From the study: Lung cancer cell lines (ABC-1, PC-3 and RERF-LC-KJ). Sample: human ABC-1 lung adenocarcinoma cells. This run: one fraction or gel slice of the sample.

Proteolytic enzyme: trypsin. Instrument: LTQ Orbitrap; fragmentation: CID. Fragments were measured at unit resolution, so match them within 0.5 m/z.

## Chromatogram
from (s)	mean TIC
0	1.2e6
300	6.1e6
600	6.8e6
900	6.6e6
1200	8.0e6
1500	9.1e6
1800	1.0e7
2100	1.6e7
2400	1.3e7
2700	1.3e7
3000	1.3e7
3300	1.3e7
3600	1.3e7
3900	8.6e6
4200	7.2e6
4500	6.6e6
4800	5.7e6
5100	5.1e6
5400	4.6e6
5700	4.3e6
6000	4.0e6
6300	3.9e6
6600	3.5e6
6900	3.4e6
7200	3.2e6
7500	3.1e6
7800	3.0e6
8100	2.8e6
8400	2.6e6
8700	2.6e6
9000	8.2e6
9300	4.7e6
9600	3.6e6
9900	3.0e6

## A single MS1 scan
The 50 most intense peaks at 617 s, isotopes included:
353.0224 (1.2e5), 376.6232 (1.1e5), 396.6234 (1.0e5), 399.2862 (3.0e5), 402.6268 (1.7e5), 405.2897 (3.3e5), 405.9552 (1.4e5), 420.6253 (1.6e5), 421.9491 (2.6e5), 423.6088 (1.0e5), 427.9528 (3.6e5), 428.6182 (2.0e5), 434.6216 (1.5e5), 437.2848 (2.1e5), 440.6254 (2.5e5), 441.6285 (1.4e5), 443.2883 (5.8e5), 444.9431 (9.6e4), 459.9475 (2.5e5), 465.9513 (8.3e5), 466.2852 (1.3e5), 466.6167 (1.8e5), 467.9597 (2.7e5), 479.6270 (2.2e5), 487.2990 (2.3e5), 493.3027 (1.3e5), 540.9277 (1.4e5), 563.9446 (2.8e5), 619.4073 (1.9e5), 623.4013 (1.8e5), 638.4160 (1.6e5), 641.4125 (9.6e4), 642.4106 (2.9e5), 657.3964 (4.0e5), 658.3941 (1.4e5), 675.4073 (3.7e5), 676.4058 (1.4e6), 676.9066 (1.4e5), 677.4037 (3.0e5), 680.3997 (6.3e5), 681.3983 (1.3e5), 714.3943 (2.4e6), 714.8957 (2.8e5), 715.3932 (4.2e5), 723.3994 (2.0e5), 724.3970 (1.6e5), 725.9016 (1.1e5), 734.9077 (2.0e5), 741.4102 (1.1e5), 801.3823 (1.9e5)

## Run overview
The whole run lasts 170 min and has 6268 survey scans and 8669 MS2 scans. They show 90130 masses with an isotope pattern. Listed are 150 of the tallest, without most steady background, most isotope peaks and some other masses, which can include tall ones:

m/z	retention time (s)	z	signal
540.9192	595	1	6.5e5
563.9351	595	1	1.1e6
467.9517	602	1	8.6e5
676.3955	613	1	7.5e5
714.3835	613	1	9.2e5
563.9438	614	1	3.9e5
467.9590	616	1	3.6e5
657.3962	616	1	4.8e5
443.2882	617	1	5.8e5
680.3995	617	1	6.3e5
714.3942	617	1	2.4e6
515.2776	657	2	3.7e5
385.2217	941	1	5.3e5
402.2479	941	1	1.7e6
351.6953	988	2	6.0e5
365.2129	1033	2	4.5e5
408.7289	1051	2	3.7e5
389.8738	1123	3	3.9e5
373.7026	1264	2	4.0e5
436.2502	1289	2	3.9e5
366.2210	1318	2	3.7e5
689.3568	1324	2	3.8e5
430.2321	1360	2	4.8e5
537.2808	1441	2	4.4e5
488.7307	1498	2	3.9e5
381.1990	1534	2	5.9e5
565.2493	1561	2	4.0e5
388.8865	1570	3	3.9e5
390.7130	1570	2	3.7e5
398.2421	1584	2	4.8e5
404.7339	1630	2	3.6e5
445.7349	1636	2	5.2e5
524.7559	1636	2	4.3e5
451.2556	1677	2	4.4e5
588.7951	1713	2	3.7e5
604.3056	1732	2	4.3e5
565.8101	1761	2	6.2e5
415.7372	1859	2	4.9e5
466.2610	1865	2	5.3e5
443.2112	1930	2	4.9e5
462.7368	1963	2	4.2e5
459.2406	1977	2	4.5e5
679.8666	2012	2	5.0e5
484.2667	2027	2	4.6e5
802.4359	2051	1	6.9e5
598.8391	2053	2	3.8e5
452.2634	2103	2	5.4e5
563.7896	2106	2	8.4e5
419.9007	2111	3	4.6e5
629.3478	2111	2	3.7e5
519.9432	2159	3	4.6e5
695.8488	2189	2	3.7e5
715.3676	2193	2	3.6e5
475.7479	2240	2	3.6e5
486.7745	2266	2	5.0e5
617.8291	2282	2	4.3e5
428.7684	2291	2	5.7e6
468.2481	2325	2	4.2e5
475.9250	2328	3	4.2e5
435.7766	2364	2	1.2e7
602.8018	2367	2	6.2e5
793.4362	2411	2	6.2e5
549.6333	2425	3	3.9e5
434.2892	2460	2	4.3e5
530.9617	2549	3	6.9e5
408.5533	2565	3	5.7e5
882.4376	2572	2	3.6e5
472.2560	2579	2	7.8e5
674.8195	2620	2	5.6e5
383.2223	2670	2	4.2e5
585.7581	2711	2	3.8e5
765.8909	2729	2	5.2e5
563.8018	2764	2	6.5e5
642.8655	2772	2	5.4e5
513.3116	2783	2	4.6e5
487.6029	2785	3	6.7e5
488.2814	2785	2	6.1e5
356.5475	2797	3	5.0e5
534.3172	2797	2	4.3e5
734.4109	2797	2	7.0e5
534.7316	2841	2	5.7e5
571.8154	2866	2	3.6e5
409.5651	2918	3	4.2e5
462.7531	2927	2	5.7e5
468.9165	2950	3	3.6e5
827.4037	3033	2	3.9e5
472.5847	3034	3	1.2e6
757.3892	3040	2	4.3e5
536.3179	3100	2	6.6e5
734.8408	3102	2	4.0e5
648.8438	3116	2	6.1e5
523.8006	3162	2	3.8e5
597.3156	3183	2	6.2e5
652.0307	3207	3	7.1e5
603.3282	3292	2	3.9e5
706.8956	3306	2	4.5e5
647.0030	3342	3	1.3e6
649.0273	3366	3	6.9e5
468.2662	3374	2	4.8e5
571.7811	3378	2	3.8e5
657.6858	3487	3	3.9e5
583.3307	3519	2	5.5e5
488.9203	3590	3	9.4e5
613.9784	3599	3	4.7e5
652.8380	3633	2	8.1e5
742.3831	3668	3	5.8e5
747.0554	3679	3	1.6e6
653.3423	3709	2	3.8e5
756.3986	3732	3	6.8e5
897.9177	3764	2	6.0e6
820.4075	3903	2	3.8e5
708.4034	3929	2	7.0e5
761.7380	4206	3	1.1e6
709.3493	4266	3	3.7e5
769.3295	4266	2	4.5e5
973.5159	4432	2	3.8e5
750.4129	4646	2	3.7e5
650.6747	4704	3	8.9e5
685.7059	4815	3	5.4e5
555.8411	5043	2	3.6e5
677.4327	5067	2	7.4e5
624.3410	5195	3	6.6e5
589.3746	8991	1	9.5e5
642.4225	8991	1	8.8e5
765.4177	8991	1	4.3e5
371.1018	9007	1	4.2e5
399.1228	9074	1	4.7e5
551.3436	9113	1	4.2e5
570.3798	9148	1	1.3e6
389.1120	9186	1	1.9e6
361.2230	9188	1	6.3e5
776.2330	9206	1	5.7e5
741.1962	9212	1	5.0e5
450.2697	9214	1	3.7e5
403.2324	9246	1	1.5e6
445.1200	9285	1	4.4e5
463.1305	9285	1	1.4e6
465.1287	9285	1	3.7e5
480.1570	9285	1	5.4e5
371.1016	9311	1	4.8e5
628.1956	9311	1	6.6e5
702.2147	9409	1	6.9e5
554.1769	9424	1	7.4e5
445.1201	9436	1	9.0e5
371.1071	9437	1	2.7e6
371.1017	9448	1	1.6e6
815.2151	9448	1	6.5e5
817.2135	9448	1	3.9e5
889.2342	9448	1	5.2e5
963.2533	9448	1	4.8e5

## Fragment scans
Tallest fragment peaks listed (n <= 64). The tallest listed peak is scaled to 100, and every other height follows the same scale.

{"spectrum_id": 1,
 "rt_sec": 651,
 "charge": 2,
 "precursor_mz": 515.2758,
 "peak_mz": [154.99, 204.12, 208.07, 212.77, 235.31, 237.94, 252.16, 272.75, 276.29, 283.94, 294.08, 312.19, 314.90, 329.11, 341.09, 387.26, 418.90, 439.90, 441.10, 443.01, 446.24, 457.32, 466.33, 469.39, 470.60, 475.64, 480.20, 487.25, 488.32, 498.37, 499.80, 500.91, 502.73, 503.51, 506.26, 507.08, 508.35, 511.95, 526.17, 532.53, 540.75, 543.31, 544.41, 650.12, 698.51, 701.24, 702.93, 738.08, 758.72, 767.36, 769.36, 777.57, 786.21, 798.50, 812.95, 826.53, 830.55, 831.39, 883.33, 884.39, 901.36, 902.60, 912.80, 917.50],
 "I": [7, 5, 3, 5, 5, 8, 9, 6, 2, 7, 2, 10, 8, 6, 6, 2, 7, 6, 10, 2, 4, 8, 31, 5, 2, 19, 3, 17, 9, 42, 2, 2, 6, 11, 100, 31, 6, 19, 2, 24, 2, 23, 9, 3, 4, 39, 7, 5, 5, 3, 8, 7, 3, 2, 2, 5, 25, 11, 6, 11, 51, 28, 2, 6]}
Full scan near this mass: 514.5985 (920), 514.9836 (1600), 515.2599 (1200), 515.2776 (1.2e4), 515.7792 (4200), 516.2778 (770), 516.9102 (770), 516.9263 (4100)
Candidate: KAEGTPNQGK
Estimated confidence: 99%
From: Ribosome-binding protein 1 (RRBP1, Q9P2E9)
Labelled peaks:
  204.12 y2
  446.24 y4
  543.31 y5
  701.24 y7
  830.55 y8
  901.36 y9
  329.11 b3
  487.25 b5
  698.51 b7
  826.53 b8
  884.39 y9-NH3
  312.19 b3-NH3
  506.26 parent-H2O²⁺
  544.41 y5 iso1
  831.39 y8 iso1

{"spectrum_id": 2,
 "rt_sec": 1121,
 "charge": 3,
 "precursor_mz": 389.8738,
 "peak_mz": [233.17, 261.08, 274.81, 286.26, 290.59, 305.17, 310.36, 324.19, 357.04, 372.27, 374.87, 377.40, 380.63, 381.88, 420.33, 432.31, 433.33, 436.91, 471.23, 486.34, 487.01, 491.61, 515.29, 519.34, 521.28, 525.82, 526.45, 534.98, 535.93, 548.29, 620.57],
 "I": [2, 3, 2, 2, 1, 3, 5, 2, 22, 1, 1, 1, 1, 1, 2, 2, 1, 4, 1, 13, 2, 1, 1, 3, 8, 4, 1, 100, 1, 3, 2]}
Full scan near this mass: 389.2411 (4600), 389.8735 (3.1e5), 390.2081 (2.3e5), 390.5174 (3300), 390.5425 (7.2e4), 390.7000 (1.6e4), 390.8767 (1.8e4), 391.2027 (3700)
Candidate: VPVHDVTDASK
Estimated confidence: 99%
From: Filamin-A (FLNA, P21333)
Labelled peaks:
  305.17 y3
  521.28 y5
  261.08 y5²⁺
  436.91 y8²⁺
  486.34 y9²⁺
  534.98 y10²⁺
  357.04 y10³⁺
  548.29 b5
  324.19 b6²⁺
  432.31 b8²⁺
  525.82 y10-H2O²⁺

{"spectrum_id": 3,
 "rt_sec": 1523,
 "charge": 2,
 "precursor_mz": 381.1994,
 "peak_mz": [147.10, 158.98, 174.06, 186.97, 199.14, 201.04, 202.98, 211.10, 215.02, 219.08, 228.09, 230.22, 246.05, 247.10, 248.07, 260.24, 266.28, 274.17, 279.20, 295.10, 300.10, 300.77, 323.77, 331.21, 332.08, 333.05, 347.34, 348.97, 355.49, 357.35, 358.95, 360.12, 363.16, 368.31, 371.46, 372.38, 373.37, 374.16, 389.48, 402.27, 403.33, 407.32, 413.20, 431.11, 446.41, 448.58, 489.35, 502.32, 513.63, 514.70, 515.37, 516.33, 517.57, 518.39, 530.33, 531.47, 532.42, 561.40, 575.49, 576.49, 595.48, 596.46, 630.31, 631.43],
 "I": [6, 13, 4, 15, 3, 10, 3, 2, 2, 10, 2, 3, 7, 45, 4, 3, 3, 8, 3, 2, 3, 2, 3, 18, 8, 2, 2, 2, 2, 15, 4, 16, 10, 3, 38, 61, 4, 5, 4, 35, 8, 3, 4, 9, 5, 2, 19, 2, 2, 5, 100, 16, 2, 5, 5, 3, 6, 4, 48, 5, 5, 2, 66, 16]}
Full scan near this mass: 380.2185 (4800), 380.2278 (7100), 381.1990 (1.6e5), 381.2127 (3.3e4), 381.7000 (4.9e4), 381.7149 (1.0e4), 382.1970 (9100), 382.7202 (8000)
Candidate: MDLAPSK
Estimated confidence: 90%
From: Microtubule-associated protein 4 (MAP4, P27816)
Labelled peaks:
  147.10 y1
  331.21 y3
  402.27 y4
  515.37 y5
  630.31 y6
  247.10 b2
  360.12 b3
  431.11 b4
  413.20 b4-H2O
  219.08 a2
  372.38 parent-H2O²⁺
  403.33 y4 iso1
  516.33 y5 iso1
  631.43 y6 iso1

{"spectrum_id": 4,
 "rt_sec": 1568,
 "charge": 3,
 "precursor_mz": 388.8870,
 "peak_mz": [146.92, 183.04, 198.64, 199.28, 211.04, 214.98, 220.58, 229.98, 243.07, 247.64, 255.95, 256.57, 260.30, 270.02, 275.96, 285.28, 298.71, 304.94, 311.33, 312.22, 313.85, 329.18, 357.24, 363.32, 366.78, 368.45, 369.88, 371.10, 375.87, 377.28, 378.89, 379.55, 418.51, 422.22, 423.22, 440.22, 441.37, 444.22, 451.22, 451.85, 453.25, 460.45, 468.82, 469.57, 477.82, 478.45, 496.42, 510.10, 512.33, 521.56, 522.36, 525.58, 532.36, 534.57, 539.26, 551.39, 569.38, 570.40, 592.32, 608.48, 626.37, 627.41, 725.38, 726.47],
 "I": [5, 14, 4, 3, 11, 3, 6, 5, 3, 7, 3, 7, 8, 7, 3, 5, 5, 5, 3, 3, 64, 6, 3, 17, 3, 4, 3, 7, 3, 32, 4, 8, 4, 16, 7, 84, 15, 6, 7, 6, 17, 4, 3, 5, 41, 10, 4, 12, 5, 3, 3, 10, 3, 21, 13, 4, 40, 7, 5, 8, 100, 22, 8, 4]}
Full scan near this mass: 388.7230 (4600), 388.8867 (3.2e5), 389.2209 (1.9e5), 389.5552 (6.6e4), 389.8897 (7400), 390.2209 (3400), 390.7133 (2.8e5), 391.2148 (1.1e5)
Candidate: PLTQVGGDHIK
Estimated confidence: 99%
From: Filamin-B (FLNB, O75369)
Labelled peaks:
  260.30 y2
  512.33 y4
  569.38 y5
  626.37 y6
  313.85 y6²⁺
  725.38 y7
  363.32 y7²⁺
  477.82 y9²⁺
  534.57 y10²⁺
  211.04 b2
  312.22 b3
  440.22 b4
  539.26 b5
  453.25 b9²⁺
  510.10 b10²⁺
  422.22 b4-H2O
  183.04 a2
  441.37 b4 iso1
  570.40 y5 iso1
  627.41 y6 iso1
  726.47 y7 iso1

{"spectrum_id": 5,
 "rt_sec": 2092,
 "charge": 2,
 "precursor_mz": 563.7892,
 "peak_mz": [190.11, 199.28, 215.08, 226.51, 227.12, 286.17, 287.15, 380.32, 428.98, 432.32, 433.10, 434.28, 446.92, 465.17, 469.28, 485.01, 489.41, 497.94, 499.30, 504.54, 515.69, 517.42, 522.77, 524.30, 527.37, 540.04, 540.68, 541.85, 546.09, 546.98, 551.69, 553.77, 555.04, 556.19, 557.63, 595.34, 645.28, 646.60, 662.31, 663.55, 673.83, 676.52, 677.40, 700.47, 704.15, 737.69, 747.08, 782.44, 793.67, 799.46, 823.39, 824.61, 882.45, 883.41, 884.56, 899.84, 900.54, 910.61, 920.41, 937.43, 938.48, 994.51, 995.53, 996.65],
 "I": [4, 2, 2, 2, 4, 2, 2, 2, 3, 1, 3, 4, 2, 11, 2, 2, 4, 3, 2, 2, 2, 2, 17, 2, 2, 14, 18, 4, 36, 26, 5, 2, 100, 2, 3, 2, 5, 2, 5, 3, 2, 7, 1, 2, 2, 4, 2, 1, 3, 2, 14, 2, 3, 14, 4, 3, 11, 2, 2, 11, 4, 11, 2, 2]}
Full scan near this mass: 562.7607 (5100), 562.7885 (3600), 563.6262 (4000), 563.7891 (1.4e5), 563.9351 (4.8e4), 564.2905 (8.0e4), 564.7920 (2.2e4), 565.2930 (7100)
Candidate: IITHPNFNGN
Estimated confidence: 99%
From: Trypsin (P00761, Sus scrofa), a common contaminant
Labelled peaks:
  190.11 y2
  662.31 y6
  900.54 y8
  227.12 b2
  465.17 b4
  676.52 b6
  823.39 b7
  937.43 b8
  994.51 b9
  286.17 y3-H2O
  433.10 y4-H2O
  434.28 y4-NH3
  645.28 y6-NH3
  882.45 y8-H2O
  883.41 y8-NH3
  920.41 b8-NH3
  555.04 parent-H2O²⁺
  677.40 b6 iso1
  884.56 y8-NH3 iso1
  938.48 b8 iso1

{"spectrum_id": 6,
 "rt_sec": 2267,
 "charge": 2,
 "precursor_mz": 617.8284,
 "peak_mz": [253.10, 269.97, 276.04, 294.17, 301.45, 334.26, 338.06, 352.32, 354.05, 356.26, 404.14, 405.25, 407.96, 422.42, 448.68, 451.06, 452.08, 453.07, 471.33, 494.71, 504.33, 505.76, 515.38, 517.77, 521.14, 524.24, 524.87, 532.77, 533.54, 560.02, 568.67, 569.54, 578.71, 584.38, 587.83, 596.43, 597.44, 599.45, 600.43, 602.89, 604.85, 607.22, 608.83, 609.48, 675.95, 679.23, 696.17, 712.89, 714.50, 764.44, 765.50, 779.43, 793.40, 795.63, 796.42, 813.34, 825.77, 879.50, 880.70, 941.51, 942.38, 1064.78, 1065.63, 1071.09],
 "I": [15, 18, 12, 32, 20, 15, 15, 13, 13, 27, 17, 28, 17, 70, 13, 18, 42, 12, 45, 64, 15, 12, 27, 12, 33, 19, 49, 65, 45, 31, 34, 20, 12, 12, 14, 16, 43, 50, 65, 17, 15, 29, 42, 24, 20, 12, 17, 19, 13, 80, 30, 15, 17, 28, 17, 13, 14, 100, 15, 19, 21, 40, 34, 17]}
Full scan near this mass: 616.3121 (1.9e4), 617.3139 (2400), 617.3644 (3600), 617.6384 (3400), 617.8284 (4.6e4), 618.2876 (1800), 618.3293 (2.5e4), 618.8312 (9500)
Candidate: VAGQDGSVVQFK
Estimated confidence: 99%
From: Small ubiquitin-related modifier 3 (SUMO3, P55854) (or a close relative)
Labelled peaks:
  294.17 y2
  422.42 y3
  521.14 y4
  764.44 y7
  879.50 y8
  1064.78 y10
  532.77 y10²⁺
  568.67 y11²⁺
  356.26 b4
  471.33 b5
  714.50 b8
  813.34 b9
  941.51 b10
  405.25 y3-NH3
  504.33 y4-NH3 or y9²⁺
  608.83 parent-H2O²⁺
  765.50 y7 iso1
  1065.63 y10 iso1

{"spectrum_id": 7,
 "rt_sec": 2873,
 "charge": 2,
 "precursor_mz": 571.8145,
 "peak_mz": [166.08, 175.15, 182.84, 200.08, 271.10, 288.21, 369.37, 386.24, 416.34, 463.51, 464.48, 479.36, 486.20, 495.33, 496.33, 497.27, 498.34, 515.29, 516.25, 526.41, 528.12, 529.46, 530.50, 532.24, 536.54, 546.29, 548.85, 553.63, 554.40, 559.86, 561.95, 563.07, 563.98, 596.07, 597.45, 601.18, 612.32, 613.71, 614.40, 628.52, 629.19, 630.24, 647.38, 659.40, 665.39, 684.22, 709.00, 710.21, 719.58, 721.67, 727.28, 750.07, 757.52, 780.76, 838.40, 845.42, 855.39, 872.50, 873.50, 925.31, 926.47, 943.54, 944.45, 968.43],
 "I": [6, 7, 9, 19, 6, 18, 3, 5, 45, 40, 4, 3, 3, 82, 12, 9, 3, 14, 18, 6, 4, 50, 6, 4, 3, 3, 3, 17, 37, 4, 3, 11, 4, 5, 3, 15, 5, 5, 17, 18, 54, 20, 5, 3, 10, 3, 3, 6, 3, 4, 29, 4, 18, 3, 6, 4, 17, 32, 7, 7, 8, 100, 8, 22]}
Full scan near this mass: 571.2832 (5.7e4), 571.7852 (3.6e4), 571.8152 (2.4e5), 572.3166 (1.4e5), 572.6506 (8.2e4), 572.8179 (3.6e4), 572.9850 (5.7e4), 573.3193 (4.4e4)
Candidate: AQADEVLQLR
Estimated confidence: 99%
From: Periplakin (PPL, O60437)
Labelled peaks:
  175.15 y1
  288.21 y2
  416.34 y3
  529.46 y4
  628.52 y5
  757.52 y6
  872.50 y7
  943.54 y8
  200.08 b2
  386.24 b4
  515.29 b5
  614.40 b6
  727.28 b7
  855.39 b8
  968.43 b9
  926.47 y8-NH3
  463.51 y8-H2O²⁺
  838.40 b8-NH3
  563.07 parent-H2O²⁺
  530.50 y4 iso1
  873.50 y7 iso1
  944.45 y8 iso1

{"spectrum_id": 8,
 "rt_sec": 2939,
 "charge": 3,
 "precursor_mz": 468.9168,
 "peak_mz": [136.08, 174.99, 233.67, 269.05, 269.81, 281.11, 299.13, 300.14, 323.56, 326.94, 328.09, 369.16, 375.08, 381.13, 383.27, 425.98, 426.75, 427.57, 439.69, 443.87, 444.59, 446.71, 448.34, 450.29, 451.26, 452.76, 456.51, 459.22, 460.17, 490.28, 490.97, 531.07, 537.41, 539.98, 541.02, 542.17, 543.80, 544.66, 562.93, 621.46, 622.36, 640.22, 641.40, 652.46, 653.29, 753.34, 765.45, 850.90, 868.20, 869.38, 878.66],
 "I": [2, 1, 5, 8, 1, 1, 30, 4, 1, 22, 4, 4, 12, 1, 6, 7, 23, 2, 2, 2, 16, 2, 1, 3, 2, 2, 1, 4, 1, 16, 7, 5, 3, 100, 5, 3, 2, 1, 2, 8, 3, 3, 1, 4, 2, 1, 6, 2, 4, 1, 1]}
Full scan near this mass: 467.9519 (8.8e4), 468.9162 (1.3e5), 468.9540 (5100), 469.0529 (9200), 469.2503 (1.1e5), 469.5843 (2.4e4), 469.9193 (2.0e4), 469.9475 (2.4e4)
Candidate: YYVTIIDAPGHR
Estimated confidence: 99%
From: Elongation factor 1-alpha 1 (EEF1A1, P68104) (or a close relative)
Labelled peaks:
  369.16 y3
  233.67 y4²⁺
  269.05 y5²⁺
  765.45 y7
  383.27 y7²⁺
  490.28 y9²⁺
  539.98 y10²⁺
  621.46 y11²⁺
  640.22 b5
  868.20 b7
  299.13 a2
  326.94 b2 or y6²⁺
  641.40 b5 iso1
  869.38 b7 iso1

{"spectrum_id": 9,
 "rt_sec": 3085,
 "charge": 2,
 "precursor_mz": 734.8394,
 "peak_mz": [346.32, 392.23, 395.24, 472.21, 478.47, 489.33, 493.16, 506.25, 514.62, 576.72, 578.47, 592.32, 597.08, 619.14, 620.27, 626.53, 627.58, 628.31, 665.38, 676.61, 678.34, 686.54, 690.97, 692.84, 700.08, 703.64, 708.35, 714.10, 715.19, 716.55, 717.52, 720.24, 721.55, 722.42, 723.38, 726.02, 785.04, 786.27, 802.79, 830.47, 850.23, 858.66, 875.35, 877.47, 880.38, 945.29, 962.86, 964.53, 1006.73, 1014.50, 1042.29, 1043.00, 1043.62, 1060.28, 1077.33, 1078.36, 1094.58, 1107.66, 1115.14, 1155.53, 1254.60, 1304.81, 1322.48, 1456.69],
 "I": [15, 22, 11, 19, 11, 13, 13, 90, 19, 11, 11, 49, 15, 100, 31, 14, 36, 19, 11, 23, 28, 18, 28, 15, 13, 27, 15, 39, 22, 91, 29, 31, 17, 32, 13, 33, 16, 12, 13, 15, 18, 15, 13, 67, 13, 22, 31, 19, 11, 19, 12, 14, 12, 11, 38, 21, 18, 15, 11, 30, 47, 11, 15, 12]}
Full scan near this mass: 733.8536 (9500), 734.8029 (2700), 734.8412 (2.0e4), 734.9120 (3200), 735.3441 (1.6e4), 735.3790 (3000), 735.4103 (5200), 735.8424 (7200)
Candidate: VDFTEEEINNMK
Estimated confidence: 99%
From: Ras GTPase-activating-like protein IQGAP1 (IQGAP1, P46940)
Labelled peaks:
  392.23 y3
  506.25 y4
  877.47 y7
  1107.66 y9
  1254.60 y10
  592.32 b5
  850.23 b7
  1322.48 b11
  726.02 parent-H2O²⁺

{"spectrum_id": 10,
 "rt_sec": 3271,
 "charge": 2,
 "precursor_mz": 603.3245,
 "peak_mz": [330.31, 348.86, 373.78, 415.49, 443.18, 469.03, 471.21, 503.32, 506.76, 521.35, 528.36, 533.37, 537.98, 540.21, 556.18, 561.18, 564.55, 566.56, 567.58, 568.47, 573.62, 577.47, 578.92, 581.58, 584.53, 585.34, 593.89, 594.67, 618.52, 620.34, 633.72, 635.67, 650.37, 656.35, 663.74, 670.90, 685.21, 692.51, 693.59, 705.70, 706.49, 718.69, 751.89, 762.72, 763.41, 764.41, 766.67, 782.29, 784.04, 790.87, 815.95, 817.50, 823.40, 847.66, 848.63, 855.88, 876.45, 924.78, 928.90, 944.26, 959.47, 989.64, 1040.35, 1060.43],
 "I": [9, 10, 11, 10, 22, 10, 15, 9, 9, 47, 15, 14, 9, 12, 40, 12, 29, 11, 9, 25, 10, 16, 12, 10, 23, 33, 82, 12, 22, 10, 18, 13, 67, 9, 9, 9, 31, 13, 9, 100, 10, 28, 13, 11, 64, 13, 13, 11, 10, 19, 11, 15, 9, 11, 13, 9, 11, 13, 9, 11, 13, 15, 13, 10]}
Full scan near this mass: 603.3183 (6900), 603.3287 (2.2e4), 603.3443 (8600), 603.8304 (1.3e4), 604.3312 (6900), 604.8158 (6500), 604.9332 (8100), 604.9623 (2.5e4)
Candidate: TDLLLEPYNK
Estimated confidence: 90%
From: Myosin-9 (MYH9, P35579)
Labelled peaks:
  521.35 y4
  650.37 y5
  763.41 y6
  876.45 y7
  989.64 y8
  330.31 b3
  443.18 b4
  556.18 b5
  685.21 b6
  503.32 y4-H2O
  593.89 parent-H2O²⁺

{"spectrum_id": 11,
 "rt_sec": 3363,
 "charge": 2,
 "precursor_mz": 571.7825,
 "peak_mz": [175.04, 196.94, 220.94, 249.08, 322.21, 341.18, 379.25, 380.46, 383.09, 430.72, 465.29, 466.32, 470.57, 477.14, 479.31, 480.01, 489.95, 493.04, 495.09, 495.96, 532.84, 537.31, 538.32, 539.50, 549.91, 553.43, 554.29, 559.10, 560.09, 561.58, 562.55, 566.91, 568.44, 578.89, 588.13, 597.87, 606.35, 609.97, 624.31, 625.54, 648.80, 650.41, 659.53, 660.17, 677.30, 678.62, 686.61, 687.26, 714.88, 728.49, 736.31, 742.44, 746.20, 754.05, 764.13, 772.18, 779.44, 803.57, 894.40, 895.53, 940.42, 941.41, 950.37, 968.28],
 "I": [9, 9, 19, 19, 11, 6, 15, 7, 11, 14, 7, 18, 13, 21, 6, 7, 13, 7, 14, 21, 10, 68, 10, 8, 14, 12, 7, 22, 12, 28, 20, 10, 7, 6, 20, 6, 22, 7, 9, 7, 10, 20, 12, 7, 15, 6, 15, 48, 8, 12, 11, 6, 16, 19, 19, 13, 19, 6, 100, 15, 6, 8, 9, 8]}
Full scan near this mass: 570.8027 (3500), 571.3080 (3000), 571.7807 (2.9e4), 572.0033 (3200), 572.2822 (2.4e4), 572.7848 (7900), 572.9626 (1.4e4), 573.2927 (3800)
Candidate: TFDEIASGFR
Estimated confidence: 99%
From: Solute carrier family 2, facilitated glucose transporter member 1 (SLC2A1, P11166)
Labelled peaks:
  175.04 y1
  322.21 y2
  379.25 y3
  466.32 y4
  537.31 y5
  650.41 y6
  779.44 y7
  894.40 y8
  249.08 b2
  606.35 b5
  677.30 b6
  950.37 b9-H2O
  465.29 a4
  940.42 a9
  538.32 y5 iso1
  895.53 y8 iso1

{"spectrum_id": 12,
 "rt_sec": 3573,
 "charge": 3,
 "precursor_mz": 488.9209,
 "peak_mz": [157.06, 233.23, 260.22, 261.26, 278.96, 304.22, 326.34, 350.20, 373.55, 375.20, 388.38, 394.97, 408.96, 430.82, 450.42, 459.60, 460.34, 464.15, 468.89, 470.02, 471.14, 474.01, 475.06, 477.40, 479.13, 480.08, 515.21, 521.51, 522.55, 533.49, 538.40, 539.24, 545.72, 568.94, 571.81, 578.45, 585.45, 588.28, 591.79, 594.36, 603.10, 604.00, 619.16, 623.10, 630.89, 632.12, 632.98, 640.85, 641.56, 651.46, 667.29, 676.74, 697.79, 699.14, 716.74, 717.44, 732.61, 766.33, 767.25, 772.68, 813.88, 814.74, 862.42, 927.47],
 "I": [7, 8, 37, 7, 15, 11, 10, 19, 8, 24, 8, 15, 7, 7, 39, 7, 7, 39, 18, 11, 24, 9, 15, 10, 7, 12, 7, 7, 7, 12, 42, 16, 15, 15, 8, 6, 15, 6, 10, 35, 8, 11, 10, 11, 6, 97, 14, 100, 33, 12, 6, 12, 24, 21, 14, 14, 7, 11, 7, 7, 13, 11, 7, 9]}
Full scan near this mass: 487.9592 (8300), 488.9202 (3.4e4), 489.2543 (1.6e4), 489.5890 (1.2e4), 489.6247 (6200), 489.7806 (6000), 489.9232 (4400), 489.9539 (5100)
Candidate: ALEHFTDLYDIK
Estimated confidence: 99%
From: Clathrin heavy chain 1 (CLTC, Q00610)
Labelled peaks:
  260.22 y2
  375.20 y3
  538.40 y4
  651.46 y5
  326.34 y5²⁺
  766.33 y6
  640.85 y10²⁺
  697.79 y11²⁺
  699.14 b6
  350.20 b6²⁺
  927.47 b8
  464.15 b8²⁺
  545.72 b9²⁺
  594.36 b10-H2O²⁺
  157.06 a2
  539.24 y4 iso1
  767.25 y6 iso1

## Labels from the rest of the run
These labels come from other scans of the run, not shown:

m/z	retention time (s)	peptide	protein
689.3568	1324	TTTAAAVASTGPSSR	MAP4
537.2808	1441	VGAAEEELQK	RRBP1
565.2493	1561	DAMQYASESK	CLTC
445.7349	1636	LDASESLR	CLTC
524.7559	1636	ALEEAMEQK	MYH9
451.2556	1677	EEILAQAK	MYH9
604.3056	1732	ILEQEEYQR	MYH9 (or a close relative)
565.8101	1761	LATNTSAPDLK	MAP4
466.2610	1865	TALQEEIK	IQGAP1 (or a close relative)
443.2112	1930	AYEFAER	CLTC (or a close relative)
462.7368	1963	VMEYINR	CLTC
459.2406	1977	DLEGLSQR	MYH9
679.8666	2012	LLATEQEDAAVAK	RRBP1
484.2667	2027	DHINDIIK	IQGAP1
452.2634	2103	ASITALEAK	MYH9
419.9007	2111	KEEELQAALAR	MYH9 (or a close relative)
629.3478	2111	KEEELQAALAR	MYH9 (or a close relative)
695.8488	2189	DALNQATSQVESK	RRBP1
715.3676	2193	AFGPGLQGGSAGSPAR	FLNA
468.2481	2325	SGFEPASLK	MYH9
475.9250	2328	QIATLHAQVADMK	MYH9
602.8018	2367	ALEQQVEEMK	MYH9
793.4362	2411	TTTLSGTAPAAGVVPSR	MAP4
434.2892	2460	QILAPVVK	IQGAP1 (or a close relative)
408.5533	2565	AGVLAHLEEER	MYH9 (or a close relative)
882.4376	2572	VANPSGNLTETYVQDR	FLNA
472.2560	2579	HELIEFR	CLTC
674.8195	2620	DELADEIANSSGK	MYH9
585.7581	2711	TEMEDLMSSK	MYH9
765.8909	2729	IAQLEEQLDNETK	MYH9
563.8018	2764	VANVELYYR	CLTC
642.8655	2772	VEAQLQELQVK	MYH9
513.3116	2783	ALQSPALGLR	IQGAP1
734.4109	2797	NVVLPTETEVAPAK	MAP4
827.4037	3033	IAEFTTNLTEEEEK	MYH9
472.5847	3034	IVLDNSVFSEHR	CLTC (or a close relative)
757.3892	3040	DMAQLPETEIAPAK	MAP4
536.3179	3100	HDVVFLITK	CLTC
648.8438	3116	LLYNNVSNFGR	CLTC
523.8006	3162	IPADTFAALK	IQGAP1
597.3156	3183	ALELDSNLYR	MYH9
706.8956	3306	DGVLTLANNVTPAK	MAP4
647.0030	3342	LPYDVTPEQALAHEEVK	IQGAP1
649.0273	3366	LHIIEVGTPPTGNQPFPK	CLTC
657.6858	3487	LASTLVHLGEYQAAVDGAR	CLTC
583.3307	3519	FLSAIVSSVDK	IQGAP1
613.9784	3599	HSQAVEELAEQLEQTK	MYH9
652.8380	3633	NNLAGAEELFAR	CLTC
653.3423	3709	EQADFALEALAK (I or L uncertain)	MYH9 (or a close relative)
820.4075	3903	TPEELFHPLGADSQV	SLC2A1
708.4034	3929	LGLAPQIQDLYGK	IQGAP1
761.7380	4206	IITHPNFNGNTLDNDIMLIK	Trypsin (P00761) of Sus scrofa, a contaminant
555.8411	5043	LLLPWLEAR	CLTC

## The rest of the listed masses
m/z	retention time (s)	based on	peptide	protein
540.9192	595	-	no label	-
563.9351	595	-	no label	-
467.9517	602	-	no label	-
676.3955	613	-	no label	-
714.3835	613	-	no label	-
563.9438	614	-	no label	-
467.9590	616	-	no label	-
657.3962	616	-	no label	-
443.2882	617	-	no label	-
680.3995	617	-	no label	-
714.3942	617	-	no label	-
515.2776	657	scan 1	KAEGTPNQGK	RRBP1
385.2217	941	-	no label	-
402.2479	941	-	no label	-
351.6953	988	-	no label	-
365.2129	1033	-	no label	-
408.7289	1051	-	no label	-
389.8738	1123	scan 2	VPVHDVTDASK	FLNA
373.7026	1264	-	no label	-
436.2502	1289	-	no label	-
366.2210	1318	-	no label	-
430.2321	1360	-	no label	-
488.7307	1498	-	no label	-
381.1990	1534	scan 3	MDLAPSK	MAP4
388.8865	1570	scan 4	PLTQVGGDHIK	FLNB
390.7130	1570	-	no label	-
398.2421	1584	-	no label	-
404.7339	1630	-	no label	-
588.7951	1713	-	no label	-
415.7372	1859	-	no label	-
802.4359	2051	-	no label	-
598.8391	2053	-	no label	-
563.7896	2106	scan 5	IITHPNFNGN	Trypsin (P00761) of Sus scrofa, a contaminant
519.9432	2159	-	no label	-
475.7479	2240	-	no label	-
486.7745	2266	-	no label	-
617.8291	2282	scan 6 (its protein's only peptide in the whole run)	VAGQDGSVVQFK	SUMO3 (or a close relative) (rests on one peptide)
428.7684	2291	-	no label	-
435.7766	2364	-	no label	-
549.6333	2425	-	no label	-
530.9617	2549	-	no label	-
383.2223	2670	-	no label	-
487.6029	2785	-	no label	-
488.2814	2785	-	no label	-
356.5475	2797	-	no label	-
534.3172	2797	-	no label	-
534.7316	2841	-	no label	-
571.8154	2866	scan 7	AQADEVLQLR	PPL
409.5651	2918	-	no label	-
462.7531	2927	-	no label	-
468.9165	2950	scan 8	YYVTIIDAPGHR	EEF1A1 (or a close relative)
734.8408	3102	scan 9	VDFTEEEINNMK	IQGAP1
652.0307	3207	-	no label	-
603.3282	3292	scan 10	TDLLLEPYNK	MYH9
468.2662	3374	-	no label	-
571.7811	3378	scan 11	TFDEIASGFR	SLC2A1
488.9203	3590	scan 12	ALEHFTDLYDIK	CLTC
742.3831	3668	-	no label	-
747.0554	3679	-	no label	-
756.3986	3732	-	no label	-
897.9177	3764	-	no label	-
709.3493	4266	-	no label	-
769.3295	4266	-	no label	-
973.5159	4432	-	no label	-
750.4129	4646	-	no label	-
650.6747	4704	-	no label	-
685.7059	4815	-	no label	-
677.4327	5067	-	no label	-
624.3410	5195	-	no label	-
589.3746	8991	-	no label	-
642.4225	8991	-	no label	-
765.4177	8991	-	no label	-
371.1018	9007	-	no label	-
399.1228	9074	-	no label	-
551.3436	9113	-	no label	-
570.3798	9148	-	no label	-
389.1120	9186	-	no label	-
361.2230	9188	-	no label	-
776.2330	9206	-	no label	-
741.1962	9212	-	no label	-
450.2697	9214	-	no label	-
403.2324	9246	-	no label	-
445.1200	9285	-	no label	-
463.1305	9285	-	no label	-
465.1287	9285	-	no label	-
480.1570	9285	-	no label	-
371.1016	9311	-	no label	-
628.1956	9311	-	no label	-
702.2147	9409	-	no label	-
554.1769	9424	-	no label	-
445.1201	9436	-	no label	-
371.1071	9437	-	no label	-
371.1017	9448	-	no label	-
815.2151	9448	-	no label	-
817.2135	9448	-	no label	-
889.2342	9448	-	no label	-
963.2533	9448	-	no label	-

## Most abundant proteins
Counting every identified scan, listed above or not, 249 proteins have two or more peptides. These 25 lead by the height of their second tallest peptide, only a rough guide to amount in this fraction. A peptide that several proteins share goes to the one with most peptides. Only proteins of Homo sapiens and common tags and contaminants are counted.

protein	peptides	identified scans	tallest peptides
Trypsin (P00761, Sus scrofa), a common contaminant	8	19	7.9e6 1.9e6 1.1e6
Clathrin heavy chain 1 (CLTC, Q00610)	49	71	1.2e6 9.4e5 8.1e5
Ras GTPase-activating-like protein IQGAP1 (IQGAP1, P46940)	50	64	1.3e6 7.0e5 5.5e5
Microtubule-associated protein 4 (MAP4, P27816)	41	57	7.8e5 7.0e5 6.2e5
Myosin-9 (MYH9, P35579)	56	97	6.2e5 6.2e5 5.7e5
Ribosome-binding protein 1 (RRBP1, Q9P2E9)	51	57	5.0e5 4.4e5 3.7e5
Filamin-A (FLNA, P21333)	61	71	4.7e5 3.9e5 3.6e5
Solute carrier family 2, facilitated glucose transporter member 1 (SLC2A1, P11166)	6	10	3.8e5 3.8e5 2.9e5
Elongation factor 1-alpha 1 (EEF1A1, P68104) (or a close relative)	8	10	6.5e5 3.6e5 1.9e5
Actin, cytoplasmic 2 (ACTG1, P63261) (or a close relative)	8	11	3.5e5 3.2e5 3.2e5
Filamin-B (FLNB, O75369)	60	68	3.9e5 3.0e5 2.7e5
Coatomer subunit alpha (COPA, P53621)	26	28	3.3e5 3.0e5 2.4e5
Bifunctional glutamate/proline--tRNA ligase (EPRS1, P07814)	37	44	3.5e5 2.9e5 2.8e5
Nuclear mitotic apparatus protein 1 (NUMA1, Q14980)	68	85	2.8e5 2.7e5 2.6e5
Periplakin (PPL, O60437)	53	65	3.6e5 2.7e5 2.5e5
Kinectin (KTN1, Q86UP2)	42	44	3.1e5 2.7e5 1.8e5
Neuroblast differentiation-associated protein AHNAK (AHNAK, Q09666)	35	36	2.8e5 2.5e5 2.0e5
Spectrin alpha chain, non-erythrocytic 1 (SPTAN1, Q13813)	59	64	2.6e5 2.0e5 2.0e5
Eukaryotic translation initiation factor 4 gamma 1 (EIF4G1, Q04637)	22	23	2.5e5 1.9e5 1.4e5
Hypoxia up-regulated protein 1 (HYOU1, Q9Y4L1)	19	21	1.9e5 1.7e5 1.6e5
Vigilin (HDLBP, Q00341)	19	20	2.0e5 1.6e5 1.2e5
Keratin, type II cytoskeletal 7 (KRT7, P08729)	18	19	1.6e5 1.6e5 1.3e5
Reticulon-4 (RTN4, Q9NQC3)	2	2	1.8e5 1.6e5
Desmoglein-2 (DSG2, Q14126)	19	23	1.7e5 1.5e5 1.4e5
Plectin (PLEC, Q15149)	77	80	1.6e5 1.4e5 1.3e5